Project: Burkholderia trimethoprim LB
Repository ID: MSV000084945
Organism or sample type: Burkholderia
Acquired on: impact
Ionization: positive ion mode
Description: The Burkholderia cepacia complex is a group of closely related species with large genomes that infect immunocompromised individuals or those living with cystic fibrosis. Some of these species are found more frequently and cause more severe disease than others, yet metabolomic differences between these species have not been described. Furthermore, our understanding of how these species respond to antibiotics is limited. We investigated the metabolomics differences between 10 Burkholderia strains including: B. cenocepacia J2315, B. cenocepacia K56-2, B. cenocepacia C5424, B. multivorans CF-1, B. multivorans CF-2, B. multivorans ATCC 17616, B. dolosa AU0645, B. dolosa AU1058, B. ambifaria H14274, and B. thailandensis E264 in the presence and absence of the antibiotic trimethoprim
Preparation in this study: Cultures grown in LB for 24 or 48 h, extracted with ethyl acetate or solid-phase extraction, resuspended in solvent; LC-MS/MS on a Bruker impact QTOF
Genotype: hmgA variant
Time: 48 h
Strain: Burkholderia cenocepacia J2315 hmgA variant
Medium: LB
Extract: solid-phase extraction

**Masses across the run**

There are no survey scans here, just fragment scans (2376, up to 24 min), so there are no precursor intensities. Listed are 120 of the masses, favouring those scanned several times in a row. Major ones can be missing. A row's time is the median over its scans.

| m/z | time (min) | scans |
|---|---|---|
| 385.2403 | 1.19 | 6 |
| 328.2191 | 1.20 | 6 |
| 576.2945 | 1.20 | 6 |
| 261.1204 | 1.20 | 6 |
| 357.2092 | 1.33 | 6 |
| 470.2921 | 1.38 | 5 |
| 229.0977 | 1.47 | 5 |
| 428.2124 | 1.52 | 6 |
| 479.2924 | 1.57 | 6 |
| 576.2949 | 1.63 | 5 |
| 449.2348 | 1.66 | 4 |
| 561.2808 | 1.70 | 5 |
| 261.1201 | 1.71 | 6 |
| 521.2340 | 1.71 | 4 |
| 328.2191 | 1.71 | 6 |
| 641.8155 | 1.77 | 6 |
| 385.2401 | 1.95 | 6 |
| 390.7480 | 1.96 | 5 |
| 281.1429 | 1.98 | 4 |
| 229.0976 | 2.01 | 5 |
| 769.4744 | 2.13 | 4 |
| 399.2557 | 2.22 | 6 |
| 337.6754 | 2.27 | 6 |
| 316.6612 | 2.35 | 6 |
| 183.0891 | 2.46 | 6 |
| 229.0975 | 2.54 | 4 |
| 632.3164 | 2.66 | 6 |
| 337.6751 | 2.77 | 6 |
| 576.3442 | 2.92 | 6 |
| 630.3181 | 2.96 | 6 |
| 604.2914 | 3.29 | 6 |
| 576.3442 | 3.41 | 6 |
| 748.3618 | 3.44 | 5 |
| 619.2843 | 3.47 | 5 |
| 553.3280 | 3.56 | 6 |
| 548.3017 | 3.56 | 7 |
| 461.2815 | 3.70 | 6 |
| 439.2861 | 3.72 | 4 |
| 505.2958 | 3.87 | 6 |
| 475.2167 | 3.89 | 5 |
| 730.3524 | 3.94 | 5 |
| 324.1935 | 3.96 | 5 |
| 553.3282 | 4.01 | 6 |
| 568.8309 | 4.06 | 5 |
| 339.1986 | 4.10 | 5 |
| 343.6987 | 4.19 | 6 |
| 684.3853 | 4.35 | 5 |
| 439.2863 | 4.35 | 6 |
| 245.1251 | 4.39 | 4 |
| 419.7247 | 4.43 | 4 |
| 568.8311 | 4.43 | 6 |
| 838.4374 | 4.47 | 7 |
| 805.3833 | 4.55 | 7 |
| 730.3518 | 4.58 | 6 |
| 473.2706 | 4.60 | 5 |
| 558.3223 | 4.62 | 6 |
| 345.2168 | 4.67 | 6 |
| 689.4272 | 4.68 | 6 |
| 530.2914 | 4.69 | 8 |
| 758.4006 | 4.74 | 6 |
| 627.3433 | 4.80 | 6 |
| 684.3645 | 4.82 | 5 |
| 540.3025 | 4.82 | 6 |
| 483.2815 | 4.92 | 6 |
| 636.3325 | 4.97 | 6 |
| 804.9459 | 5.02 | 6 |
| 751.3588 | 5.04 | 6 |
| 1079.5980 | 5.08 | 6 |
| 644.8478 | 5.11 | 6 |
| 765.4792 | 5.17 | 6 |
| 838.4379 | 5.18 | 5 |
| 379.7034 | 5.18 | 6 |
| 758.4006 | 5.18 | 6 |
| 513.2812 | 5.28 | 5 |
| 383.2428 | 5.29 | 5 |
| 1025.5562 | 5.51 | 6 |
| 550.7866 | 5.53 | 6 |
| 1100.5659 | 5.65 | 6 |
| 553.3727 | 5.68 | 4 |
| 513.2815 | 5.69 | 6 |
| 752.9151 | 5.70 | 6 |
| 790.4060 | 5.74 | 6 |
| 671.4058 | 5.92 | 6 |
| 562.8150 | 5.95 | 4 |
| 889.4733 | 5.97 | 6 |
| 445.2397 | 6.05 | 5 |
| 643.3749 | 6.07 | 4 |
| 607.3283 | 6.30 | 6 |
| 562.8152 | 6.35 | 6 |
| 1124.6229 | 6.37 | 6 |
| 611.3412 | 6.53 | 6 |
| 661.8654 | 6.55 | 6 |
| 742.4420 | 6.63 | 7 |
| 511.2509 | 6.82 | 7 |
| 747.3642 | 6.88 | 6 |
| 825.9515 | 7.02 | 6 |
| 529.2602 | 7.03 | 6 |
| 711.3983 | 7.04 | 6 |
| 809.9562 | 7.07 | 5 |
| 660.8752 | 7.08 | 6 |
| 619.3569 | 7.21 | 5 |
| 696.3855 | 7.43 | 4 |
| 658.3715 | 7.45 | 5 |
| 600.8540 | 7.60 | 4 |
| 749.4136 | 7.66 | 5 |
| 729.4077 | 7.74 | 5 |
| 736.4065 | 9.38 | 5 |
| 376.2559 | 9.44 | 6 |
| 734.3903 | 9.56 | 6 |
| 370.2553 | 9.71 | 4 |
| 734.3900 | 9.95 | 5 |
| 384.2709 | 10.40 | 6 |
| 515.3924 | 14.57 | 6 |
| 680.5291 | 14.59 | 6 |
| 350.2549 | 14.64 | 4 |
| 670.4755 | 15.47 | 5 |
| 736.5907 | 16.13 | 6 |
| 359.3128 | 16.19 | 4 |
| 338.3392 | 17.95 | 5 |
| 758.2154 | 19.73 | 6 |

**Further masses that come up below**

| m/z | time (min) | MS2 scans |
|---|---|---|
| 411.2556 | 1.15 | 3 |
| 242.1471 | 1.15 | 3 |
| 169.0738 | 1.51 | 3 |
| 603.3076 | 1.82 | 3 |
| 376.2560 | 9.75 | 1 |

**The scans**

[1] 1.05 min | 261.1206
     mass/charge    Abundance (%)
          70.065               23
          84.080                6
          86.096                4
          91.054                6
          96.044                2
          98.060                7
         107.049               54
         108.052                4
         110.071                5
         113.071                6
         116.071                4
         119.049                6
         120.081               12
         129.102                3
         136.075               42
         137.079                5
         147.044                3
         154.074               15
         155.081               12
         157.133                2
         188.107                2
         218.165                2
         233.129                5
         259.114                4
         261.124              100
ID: [M+H]+ of C14H16N2O3: cyclo(tyrosyl-prolyl), O=C1NC(Cc2ccc(O)cc2)C(=O)N2CCCC12, or an isomer much like it. Estimated probability 0.97. Likely class: Carboxylic acids and derivatives.
Peaks:
261.124 C14H17N2O3+ precursor
233.129 C13H17N2O2+ loss of CO
155.081 C7H11N2O2+ loss of C7H6O
147.044 C9H7O2+ loss of C5H10N2O
136.075 C8H10NO+ loss of C6H7NO2
129.102 C6H13N2O+ loss of C8H4O2
120.081 C8H10N+ loss of C6H7NO3
119.049 C8H7O+ loss of C6H10N2O2
116.071 C5H10NO2+ loss of C9H7NO
113.071 C5H9N2O+ loss of C9H8O2
107.049 C7H7O+ loss of C7H10N2O2
98.060 C5H8NO+ loss of C9H9NO2
91.054 C7H7+ loss of C7H10N2O3
86.096 C5H12N+ loss of C9H5NO3
84.080 C5H10N+ loss of C9H7NO3
70.065 C4H8N+ loss of C10H9NO3

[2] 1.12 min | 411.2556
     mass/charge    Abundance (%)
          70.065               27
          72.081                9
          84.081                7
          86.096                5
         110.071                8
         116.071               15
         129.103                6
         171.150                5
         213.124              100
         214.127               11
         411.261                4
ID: [M+H]+ of C20H34N4O5; probably CC(C)C(N)C(=O)NC(C(=O)N1CCCC1C(=O)N1CCCC1C(=O)O)C(C)C or a near isomer. Estimated probability 0.74. Likely class: Polypeptides.
Peaks:
411.261 C20H35N4O5+ precursor
213.124 C10H17N2O3+ loss of C10H18N2O2
171.150 C9H19N2O+
129.103 C6H13N2O+
116.071 C5H10NO2+
110.071 C5H8N3+
86.096 C5H12N+
84.081 C5H10N+
72.081 C4H10N+
70.065 C4H8N+

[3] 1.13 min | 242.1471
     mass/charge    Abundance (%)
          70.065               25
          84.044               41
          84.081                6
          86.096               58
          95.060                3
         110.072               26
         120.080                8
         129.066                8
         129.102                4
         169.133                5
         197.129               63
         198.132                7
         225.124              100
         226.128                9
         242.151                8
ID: [M+H]+ of C11H19N3O3; a weak lead is CC(C)CC1NC(=O)C(CCC(N)=O)NC1=O or something close to it. Estimated probability 0.54.
Peaks:
242.151 C11H20N3O3+ precursor
225.124 C11H17N2O3+ loss of NH3
197.129 C10H17N2O2+ loss of CH3NO
169.133 C9H17N2O+ loss of C2H3NO2
129.066 C5H9N2O2+ loss of C6H11NO
120.080 C8H10N+ loss of C3H10N2O3
110.072 C5H8N3+ loss of C6H12O3
86.096 C5H12N+ loss of C6H8N2O3
84.081 C5H10N+ loss of C6H10N2O3
84.044 C4H6NO+ loss of C7H14N2O2
70.065 C4H8N+ loss of C7H12N2O3

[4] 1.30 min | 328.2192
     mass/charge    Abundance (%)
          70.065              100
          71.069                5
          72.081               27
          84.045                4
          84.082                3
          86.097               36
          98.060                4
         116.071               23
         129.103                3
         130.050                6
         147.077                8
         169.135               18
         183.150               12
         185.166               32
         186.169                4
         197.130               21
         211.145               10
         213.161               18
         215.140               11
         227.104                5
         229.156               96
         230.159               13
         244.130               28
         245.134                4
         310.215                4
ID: Ion C16H30N3O4+, likely [M+H]+ of C16H29N3O4; structure open. Estimated probability 1.00.
Ranked candidates for C16H29N3O4 [M+H]+:
18% Diprotin B, CC(C)CC(NC(=O)C1CCCN1C(=O)C(N)C(C)C)C(=O)O
13% CCC(C)C(NC(=O)C1CCCN1C(=O)C(N)C(C)C)C(=O)O
69% other
Peaks:
310.215 C16H28N3O3+ loss of H2O
244.130 C10H18N3O4+ loss of C6H12
227.104 C10H15N2O4+ loss of C6H15N
215.140 C10H19N2O3+ loss of C6H11NO
213.161 C11H21N2O2+ loss of C5H9NO2
211.145 C11H19N2O2+ loss of C5H11NO2
197.130 C10H17N2O2+ loss of C6H13NO2
185.166 C10H21N2O+ loss of C6H9NO3
169.135 C9H17N2O+ loss of C7H13NO3
147.077 C5H11N2O3+ loss of C11H19NO
130.050 C5H8NO3+ loss of C11H22N2O
116.071 C5H10NO2+
98.060 C5H8NO+
86.097 C5H12N+
72.081 C4H10N+
70.065 C4H8N+

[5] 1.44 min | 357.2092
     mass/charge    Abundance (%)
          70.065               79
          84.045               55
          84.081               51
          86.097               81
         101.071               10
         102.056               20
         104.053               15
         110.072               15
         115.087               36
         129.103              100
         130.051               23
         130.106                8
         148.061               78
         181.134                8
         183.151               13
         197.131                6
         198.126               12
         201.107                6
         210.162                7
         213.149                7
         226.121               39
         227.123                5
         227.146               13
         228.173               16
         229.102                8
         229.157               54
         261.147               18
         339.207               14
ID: Ion C16H29N4O5+, likely [M+H]+ of C16H28N4O5; structure open. Estimated probability 0.97.
Peaks:
213.149 C12H21O3+ loss of C4H8N4O2
198.126 C14H16N+
181.134 C10H17N2O+ loss of C6H12N2O4
148.061 C5H10NO4+
130.051 C5H8NO3+
129.103 C6H13N2O+
115.087 C5H11N2O+
110.072 C5H8N3+
102.056 C4H8NO2+
101.071 C4H9N2O+
86.097 C5H12N+
84.081 C5H10N+
84.045 C4H6NO+
70.065 C4H8N+

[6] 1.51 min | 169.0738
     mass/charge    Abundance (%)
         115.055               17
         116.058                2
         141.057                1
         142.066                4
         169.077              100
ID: [M+H]+ of C11H8N2; probably 5-Carboline, c1ccc2c(c1)[nH]c1ccncc12 or a near isomer. Estimated probability 0.75. Likely class: Indoles and derivatives.
Peaks:
169.077 C11H9N2+ precursor
142.066 C10H8N+ loss of HCN
115.055 C9H7+ loss of C2H2N2

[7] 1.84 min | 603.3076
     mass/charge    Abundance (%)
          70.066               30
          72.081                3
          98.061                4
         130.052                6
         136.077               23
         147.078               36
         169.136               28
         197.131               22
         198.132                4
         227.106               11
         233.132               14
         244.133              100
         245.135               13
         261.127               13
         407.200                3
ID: [M+H]+ of C29H42N6O8; probably CC(C)C(N)C(=O)N1CCCC1C(=O)NC(Cc1ccc(O)cc1)C(=O)N1CCCC1C(=O)NC(CCC(N)=O)C(=O)O or a near isomer. Estimated probability 0.79. Likely class: Polypeptides.
Peaks:
261.127 C19H17O+
244.133 C15H18NO2+
233.132 C18H17+
227.106 C15H15O2+
197.131 C15H17+
70.066 C4H8N+

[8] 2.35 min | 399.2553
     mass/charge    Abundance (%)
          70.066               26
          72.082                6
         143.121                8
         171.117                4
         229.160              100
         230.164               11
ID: [M+H]+ of C19H34N4O5; a weak lead is CCC(C)C(NC(=O)C1CCCN1C(=O)C(NC(=O)C(C)N)C(C)C)C(=O)O or something close to it. Estimated probability 0.52.
Ranked candidates for C19H34N4O5 [M+H]+:
36% CCC(C)C(NC(=O)C1CCCN1C(=O)C(NC(=O)C(C)N)C(C)C)C(=O)O
3% CC(C)CC(NC(=O)C1CCCN1C(=O)C(NC(=O)C(C)N)C(C)C)C(=O)O (in silico)
61% other
Peaks:
72.082 C4H10N+
70.066 C4H8N+

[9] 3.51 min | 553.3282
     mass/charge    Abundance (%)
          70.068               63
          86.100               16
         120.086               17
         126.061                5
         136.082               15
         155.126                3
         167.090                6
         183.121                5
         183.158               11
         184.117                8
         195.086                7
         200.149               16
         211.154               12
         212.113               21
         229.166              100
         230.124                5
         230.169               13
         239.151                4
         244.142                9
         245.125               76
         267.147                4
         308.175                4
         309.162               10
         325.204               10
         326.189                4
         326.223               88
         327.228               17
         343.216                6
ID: Ion C26H45N6O7+, likely [M+H]+ of C26H44N6O7; structure open. Estimated probability 0.86. Likely class: Polypeptides. A better scan would help confirm this.
Peaks:
326.223 C20H28N3O+
245.125 C9H17N4O4+
230.124 C8H16N5O3+
211.154 C10H19N4O+
200.149 C8H18N5O+

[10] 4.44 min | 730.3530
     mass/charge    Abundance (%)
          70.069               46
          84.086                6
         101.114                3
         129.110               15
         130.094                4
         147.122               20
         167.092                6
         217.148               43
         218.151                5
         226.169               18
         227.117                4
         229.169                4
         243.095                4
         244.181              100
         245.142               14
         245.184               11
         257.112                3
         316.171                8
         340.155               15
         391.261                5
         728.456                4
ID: Ion C35H52N7O8S+, likely [M+H]+ of C35H51N7O8S; structure open. A better scan would help confirm this. Estimated probability 0.82.
Peaks:
245.142 C10H21N4OS+
244.181 C15H22N3+
217.148 C9H21N4S+

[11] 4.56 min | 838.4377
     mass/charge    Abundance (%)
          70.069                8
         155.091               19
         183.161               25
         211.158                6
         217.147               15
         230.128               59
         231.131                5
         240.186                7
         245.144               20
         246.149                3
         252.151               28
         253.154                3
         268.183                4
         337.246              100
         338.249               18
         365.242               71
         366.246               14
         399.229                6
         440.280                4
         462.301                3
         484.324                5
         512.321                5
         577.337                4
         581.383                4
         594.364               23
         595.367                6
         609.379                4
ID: Ion C41H60N9O10+, likely [M+H]+ of C41H59N9O10; structure open. A better scan would help confirm this. Estimated probability 0.79.
Ranked candidates for C41H59N9O10 [M+H]+:
37% CCC(C)C(NC(=O)C1CCCN1C(=O)CNC(=O)C1CCCN1C(=O)C(Cc1ccccc1)NC(=O)C1CCCN1)C(=O)N1CCCC1C(=O)NC(CC(N)=O)C(=O)O
3% CC(C)CC(NC(=O)C1CCCN1C(=O)CNC(=O)C1CCCN1C(=O)C(Cc1ccccc1)NC(=O)C1CCCN1)C(=O)N1CCCC1C(=O)NC(CC(N)=O)C(=O)O (in silico)
60% other
Peaks:
230.128 C13H16N3O+

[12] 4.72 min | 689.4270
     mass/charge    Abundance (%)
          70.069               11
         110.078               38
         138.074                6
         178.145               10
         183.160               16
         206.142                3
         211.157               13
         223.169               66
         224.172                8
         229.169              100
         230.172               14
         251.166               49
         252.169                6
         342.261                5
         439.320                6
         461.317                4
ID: Ion C34H57N8O7+, likely [M+H]+ of C34H56N8O7; structure open. A better scan would help confirm this. Estimated probability 0.78.
Ranked candidates for C34H56N8O7 [M+H]+:
22% CC(C)CC(NC(=O)C1CCCN1C(=O)C(CC(C)C)NC(=O)C1CCCN1C(=O)C(CC(C)C)NC(=O)C(N)Cc1cnc[nH]1)C(=O)O
3% CC(C)CC(N)C(=O)NC(Cc1cnc[nH]1)C(=O)NC(CC(C)C)C(=O)N1CCCC1C(=O)NC(CC(C)C)C(=O)N1CCCC1C(=O)O
75% other
Peaks:
223.169 C14H23O2+
178.145 C8H20NO3+

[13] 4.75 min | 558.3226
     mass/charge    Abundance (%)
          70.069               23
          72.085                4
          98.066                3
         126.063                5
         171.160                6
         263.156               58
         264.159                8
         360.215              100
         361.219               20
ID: [M+H]+ of C29H43N5O6; probably CC(C)C(N)C(=O)NC(C(=O)N1CCCC1C(=O)N1CCCC1C(=O)NC(Cc1ccccc1)C(=O)O)C(C)C or a near isomer. Estimated probability 0.70. Likely class: Polypeptides. A better scan would help confirm this.
Peaks:
263.156 C18H19N2+
171.160 C8H19N4+

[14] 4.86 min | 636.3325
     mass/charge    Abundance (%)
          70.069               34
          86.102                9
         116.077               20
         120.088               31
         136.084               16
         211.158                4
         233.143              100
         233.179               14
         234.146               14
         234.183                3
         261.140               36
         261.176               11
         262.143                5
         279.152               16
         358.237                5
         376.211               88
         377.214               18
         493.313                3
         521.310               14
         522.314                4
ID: Ion C34H46N5O7+, likely [M+H]+ of C34H45N5O7; structure open. A better scan would help confirm this. Estimated probability 0.83.
Peaks:
521.310 C30H41N4O4+ loss of C4H5NO3
358.237 C22H32NO3+
261.140 C18H17N2+

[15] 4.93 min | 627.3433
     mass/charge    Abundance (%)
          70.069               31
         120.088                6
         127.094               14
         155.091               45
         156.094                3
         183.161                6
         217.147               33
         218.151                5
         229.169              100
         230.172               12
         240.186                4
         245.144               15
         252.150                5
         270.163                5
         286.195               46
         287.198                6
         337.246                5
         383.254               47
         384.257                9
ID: Ion C32H47N6O7+, likely [M+H]+ of C32H46N6O7; structure open. A better scan would help confirm this. Estimated probability 0.73.
Ranked candidates for C32H46N6O7 [M+H]+:
47% Isoleucine, L-prolyl-phenylalanyl-prolylglycyl-prolyl-, CCC(C)C(NC(=O)C1CCCN1C(=O)CNC(=O)C1CCCN1C(=O)C(Cc1ccccc1)NC(=O)C1CCCN1)C(=O)O
53% other
Peaks:
155.091 C6H11N4O+

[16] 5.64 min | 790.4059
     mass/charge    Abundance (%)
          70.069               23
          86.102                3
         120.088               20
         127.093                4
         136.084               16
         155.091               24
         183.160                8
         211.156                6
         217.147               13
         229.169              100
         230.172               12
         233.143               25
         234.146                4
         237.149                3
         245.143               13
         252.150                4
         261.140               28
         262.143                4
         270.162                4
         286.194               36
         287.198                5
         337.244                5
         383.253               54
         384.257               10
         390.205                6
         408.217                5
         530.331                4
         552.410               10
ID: Ion C41H56N7O9+, likely [M+H]+ of C41H55N7O9; structure open. A better scan would help confirm this. Estimated probability 0.72.
Ranked candidates for C41H55N7O9 [M+H]+:
51% CCC(C)C(NC(=O)C1CCCN1C(=O)CNC(=O)C1CCCN1C(=O)C(Cc1ccccc1)NC(=O)C1CCCN1C(=O)C(N)Cc1ccc(O)cc1)C(=O)O
49% other
Peaks:
337.244 C14H33N4O5+
261.140 C18H17N2+
252.150 C16H18N3+

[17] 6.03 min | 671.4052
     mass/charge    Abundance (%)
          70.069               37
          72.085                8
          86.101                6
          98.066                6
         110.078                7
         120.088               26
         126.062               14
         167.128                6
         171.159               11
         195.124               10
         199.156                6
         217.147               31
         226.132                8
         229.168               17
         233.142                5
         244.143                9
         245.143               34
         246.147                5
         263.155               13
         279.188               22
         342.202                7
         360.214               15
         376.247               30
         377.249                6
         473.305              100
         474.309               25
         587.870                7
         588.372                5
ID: Ion C35H55N6O7+, likely [M+H]+ of C35H54N6O7; structure open. A better scan would help confirm this. Estimated probability 0.76.
Ranked candidates for C35H54N6O7 [M+H]+:
23% CC(C)CC(NC(=O)C(Cc1ccccc1)NC(=O)C1CCCN1C(=O)C1CCCN1C(=O)C(NC(=O)C(N)C(C)C)C(C)C)C(=O)O
5% CCC(C)C(NC(=O)C(Cc1ccccc1)NC(=O)C1CCCN1C(=O)C1CCCN1C(=O)C(NC(=O)C(N)C(C)C)C(C)C)C(=O)O (in silico)
72% other
Peaks:
588.372 C31H50N5O6+ loss of C4H5NO
342.202 C16H28N3O5+
279.188 C19H23N2+
263.155 C18H19N2+
244.143 C14H18N3O+
226.132 C14H16N3+
199.156 C9H19N4O+
171.159 C8H19N4+
167.128 C8H15N4+

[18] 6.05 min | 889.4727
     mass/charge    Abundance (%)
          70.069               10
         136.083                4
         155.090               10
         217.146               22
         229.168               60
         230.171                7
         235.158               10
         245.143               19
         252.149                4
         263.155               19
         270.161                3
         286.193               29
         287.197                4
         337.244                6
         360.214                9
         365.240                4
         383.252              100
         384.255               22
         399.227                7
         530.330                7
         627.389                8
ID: Ion C46H65N8O10+, likely [M+H]+ of C46H64N8O10; structure open. A better scan would help confirm this. Estimated probability 0.77.
Ranked candidates for C46H64N8O10 [M+H]+:
28% CCC(C)C(NC(=O)C1CCCN1C(=O)CNC(=O)C1CCCN1C(=O)C(Cc1ccccc1)NC(=O)C1CCCN1C(=O)C(Cc1ccc(O)cc1)NC(=O)C(N)C(C)C)C(=O)O
72% other
Peaks:
263.155 C18H19N2+
252.149 C16H18N3+

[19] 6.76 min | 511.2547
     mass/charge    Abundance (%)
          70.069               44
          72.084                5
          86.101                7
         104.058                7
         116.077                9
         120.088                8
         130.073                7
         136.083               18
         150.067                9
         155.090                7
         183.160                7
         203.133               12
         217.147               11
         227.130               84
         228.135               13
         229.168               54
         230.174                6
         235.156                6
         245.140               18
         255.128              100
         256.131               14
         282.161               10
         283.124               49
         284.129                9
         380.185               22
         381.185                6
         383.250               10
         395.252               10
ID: Ion C27H35N4O6+, likely [M+H]+ of C27H34N4O6; structure open. A better scan would help confirm this. Estimated probability 0.90.
Peaks:
255.128 C7H19N4O6+
235.156 C12H19N4O+

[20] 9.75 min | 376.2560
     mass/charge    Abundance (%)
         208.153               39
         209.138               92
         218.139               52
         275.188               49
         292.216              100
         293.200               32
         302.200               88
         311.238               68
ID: Tentatively CC(C)(C)C(=O)Nc1cc(NC(=O)C(C)(C)C)cc(NC(=O)C(C)(C)C)c1 (C21H33N3O3, [M+H]+). A better scan would help confirm this. Estimated probability 0.57.
Ranked candidates for C21H33N3O3 [M+H]+:
57% CC(C)(C)C(=O)Nc1cc(NC(=O)C(C)(C)C)cc(NC(=O)C(C)(C)C)c1
43% other
Peaks:
293.200 C20H25N2+

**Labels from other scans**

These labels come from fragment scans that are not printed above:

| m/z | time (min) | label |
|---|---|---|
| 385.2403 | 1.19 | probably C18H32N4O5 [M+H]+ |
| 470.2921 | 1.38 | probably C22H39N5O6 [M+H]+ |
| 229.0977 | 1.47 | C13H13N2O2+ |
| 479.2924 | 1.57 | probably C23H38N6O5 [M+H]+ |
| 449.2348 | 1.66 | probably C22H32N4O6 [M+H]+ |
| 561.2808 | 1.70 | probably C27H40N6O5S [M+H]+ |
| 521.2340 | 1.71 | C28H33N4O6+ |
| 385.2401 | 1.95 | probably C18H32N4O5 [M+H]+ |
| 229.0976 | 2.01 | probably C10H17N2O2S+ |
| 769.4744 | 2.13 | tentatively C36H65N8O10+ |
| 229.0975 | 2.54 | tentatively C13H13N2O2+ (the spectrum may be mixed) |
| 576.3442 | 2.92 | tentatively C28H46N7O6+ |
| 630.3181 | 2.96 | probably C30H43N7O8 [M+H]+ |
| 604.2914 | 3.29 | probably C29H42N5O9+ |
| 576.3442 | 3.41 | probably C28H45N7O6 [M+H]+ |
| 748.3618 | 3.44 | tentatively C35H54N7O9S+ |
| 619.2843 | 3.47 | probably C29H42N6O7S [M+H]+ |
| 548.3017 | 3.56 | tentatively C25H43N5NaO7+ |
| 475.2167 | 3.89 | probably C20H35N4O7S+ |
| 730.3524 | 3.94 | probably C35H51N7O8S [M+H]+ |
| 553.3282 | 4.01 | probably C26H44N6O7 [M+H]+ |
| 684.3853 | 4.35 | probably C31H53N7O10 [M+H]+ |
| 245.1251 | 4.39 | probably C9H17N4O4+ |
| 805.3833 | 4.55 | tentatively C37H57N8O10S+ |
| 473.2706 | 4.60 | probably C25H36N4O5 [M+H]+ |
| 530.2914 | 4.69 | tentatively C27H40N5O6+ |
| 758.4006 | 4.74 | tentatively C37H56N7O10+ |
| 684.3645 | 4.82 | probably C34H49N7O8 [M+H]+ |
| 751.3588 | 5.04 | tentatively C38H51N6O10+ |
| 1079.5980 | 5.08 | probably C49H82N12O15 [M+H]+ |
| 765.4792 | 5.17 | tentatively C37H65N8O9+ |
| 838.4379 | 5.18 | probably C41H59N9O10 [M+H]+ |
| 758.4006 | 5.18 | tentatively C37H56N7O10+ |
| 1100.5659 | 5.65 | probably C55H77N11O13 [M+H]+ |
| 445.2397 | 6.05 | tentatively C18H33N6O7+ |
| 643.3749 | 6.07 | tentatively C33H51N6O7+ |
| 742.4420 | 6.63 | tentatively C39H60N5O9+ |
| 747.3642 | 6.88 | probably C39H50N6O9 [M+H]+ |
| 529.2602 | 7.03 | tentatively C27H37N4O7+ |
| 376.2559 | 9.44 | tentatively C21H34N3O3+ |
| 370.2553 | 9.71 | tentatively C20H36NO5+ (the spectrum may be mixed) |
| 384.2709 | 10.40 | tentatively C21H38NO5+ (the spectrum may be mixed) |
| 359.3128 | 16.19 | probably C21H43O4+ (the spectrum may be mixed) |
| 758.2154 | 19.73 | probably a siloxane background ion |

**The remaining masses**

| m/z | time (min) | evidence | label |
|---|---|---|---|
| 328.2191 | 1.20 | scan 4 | probably C16H29N3O4 [M+H]+ |
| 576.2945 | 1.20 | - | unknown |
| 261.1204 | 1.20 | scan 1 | cyclo(tyrosyl-prolyl) or an isomer, C14H16N2O3 [M+H]+ |
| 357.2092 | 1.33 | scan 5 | probably C16H28N4O5 [M+H]+ |
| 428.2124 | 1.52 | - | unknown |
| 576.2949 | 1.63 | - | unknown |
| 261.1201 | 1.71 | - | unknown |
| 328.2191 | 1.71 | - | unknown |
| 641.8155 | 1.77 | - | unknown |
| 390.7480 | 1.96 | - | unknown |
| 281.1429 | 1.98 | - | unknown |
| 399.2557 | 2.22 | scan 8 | tentatively CCC(C)C(NC(=O)C1CCCN1C(=O)C(NC(=O)C(C)N)C(C)C)C(=O)O or an isomer, C19H34N4O5 [M+H]+ |
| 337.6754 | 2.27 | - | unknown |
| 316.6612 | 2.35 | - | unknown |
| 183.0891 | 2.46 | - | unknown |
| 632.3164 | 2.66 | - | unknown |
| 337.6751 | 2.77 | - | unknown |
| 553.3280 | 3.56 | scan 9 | probably C26H44N6O7 [M+H]+ |
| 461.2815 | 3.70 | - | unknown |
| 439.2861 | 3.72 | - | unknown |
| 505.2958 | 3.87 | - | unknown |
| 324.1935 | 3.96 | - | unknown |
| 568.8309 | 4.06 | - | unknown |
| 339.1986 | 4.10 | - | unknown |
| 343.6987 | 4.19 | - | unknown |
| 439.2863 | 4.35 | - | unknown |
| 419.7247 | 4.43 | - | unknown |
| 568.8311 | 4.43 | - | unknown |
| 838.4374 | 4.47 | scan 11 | probably C41H59N9O10 [M+H]+ |
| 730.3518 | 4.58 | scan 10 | probably C35H51N7O8S [M+H]+ |
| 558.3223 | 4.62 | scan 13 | likely CC(C)C(N)C(=O)NC(C(=O)N1CCCC1C(=O)N1CCCC1C(=O)NC(Cc1ccccc1)C(=O)O)C(C)C or an isomer, C29H43N5O6 [M+H]+ |
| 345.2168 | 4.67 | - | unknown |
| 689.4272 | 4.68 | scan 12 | probably C34H56N8O7 [M+H]+ |
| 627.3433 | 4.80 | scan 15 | probably C32H46N6O7 [M+H]+ |
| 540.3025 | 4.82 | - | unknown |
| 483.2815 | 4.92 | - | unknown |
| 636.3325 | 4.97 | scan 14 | probably C34H45N5O7 [M+H]+ |
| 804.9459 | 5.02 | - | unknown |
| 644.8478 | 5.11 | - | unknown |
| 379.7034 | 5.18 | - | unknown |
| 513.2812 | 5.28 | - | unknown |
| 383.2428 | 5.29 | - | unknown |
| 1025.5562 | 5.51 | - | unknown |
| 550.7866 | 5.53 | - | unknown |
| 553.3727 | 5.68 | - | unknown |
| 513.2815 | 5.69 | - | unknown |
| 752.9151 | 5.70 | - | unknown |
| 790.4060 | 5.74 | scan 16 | probably C41H55N7O9 [M+H]+ |
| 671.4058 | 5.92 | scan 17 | probably C35H54N6O7 [M+H]+ |
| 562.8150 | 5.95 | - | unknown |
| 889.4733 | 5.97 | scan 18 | probably C46H64N8O10 [M+H]+ |
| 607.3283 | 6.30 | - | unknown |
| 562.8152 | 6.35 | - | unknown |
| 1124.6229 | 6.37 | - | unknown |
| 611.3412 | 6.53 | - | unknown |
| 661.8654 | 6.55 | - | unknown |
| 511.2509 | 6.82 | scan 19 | probably C27H34N4O6 [M+H]+ |
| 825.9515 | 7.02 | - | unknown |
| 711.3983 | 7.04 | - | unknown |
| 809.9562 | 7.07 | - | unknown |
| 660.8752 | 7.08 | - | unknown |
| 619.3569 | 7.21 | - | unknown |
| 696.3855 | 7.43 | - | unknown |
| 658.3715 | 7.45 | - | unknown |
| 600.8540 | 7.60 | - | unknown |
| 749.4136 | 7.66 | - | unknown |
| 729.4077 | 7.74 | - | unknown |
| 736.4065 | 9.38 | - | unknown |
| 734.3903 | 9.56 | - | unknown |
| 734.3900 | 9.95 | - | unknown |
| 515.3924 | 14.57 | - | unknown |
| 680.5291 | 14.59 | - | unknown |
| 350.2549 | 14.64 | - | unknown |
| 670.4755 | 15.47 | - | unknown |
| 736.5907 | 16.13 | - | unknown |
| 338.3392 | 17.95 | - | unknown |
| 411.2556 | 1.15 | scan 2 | likely CC(C)C(N)C(=O)NC(C(=O)N1CCCC1C(=O)N1CCCC1C(=O)O)C(C)C or an isomer, C20H34N4O5 [M+H]+ |
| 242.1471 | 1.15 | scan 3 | tentatively CC(C)CC1NC(=O)C(CCC(N)=O)NC1=O or an isomer, C11H19N3O3 [M+H]+ |
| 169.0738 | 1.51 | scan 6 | likely 5-Carboline or an isomer, C11H8N2 [M+H]+ |
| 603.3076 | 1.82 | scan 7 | likely CC(C)C(N)C(=O)N1CCCC1C(=O)NC(Cc1ccc(O)cc1)C(=O)N1CCCC1C(=O)NC(CCC(N)=O)C(=O)O or an isomer, C29H42N6O8 [M+H]+ |
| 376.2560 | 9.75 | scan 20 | tentatively CC(C)(C)C(=O)Nc1cc(NC(=O)C(C)(C)C)cc(NC(=O)C(C)(C)C)c1, C21H33N3O3 [M+H]+, usually a lab contaminant |

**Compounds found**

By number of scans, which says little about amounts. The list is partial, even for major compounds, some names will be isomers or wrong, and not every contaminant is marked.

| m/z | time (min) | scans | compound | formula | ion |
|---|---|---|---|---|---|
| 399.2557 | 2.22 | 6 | tentatively CCC(C)C(NC(=O)C1CCCN1C(=O)C(NC(=O)C(C)N)C(C)C)C(=O)O or an isomer | C19H34N4O5 | [M+H]+ |
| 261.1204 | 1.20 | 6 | cyclo(tyrosyl-prolyl) or an isomer | C14H16N2O3 | [M+H]+ |
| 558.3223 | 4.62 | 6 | likely CC(C)C(N)C(=O)NC(C(=O)N1CCCC1C(=O)N1CCCC1C(=O)NC(Cc1ccccc1)C(=O)O)C(C)C or an isomer | C29H43N5O6 | [M+H]+ |
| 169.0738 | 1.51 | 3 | likely 5-Carboline or an isomer | C11H8N2 | [M+H]+ |
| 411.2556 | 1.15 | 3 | likely CC(C)C(N)C(=O)NC(C(=O)N1CCCC1C(=O)N1CCCC1C(=O)O)C(C)C or an isomer | C20H34N4O5 | [M+H]+ |
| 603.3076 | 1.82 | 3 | likely CC(C)C(N)C(=O)N1CCCC1C(=O)NC(Cc1ccc(O)cc1)C(=O)N1CCCC1C(=O)NC(CCC(N)=O)C(=O)O or an isomer | C29H42N6O8 | [M+H]+ |
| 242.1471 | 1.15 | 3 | tentatively CC(C)CC1NC(=O)C(CCC(N)=O)NC1=O or an isomer | C11H19N3O3 | [M+H]+ |
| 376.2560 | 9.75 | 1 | tentatively CC(C)(C)C(=O)Nc1cc(NC(=O)C(C)(C)C)cc(NC(=O)C(C)(C)C)c1, usually a lab contaminant | C21H33N3O3 | [M+H]+ |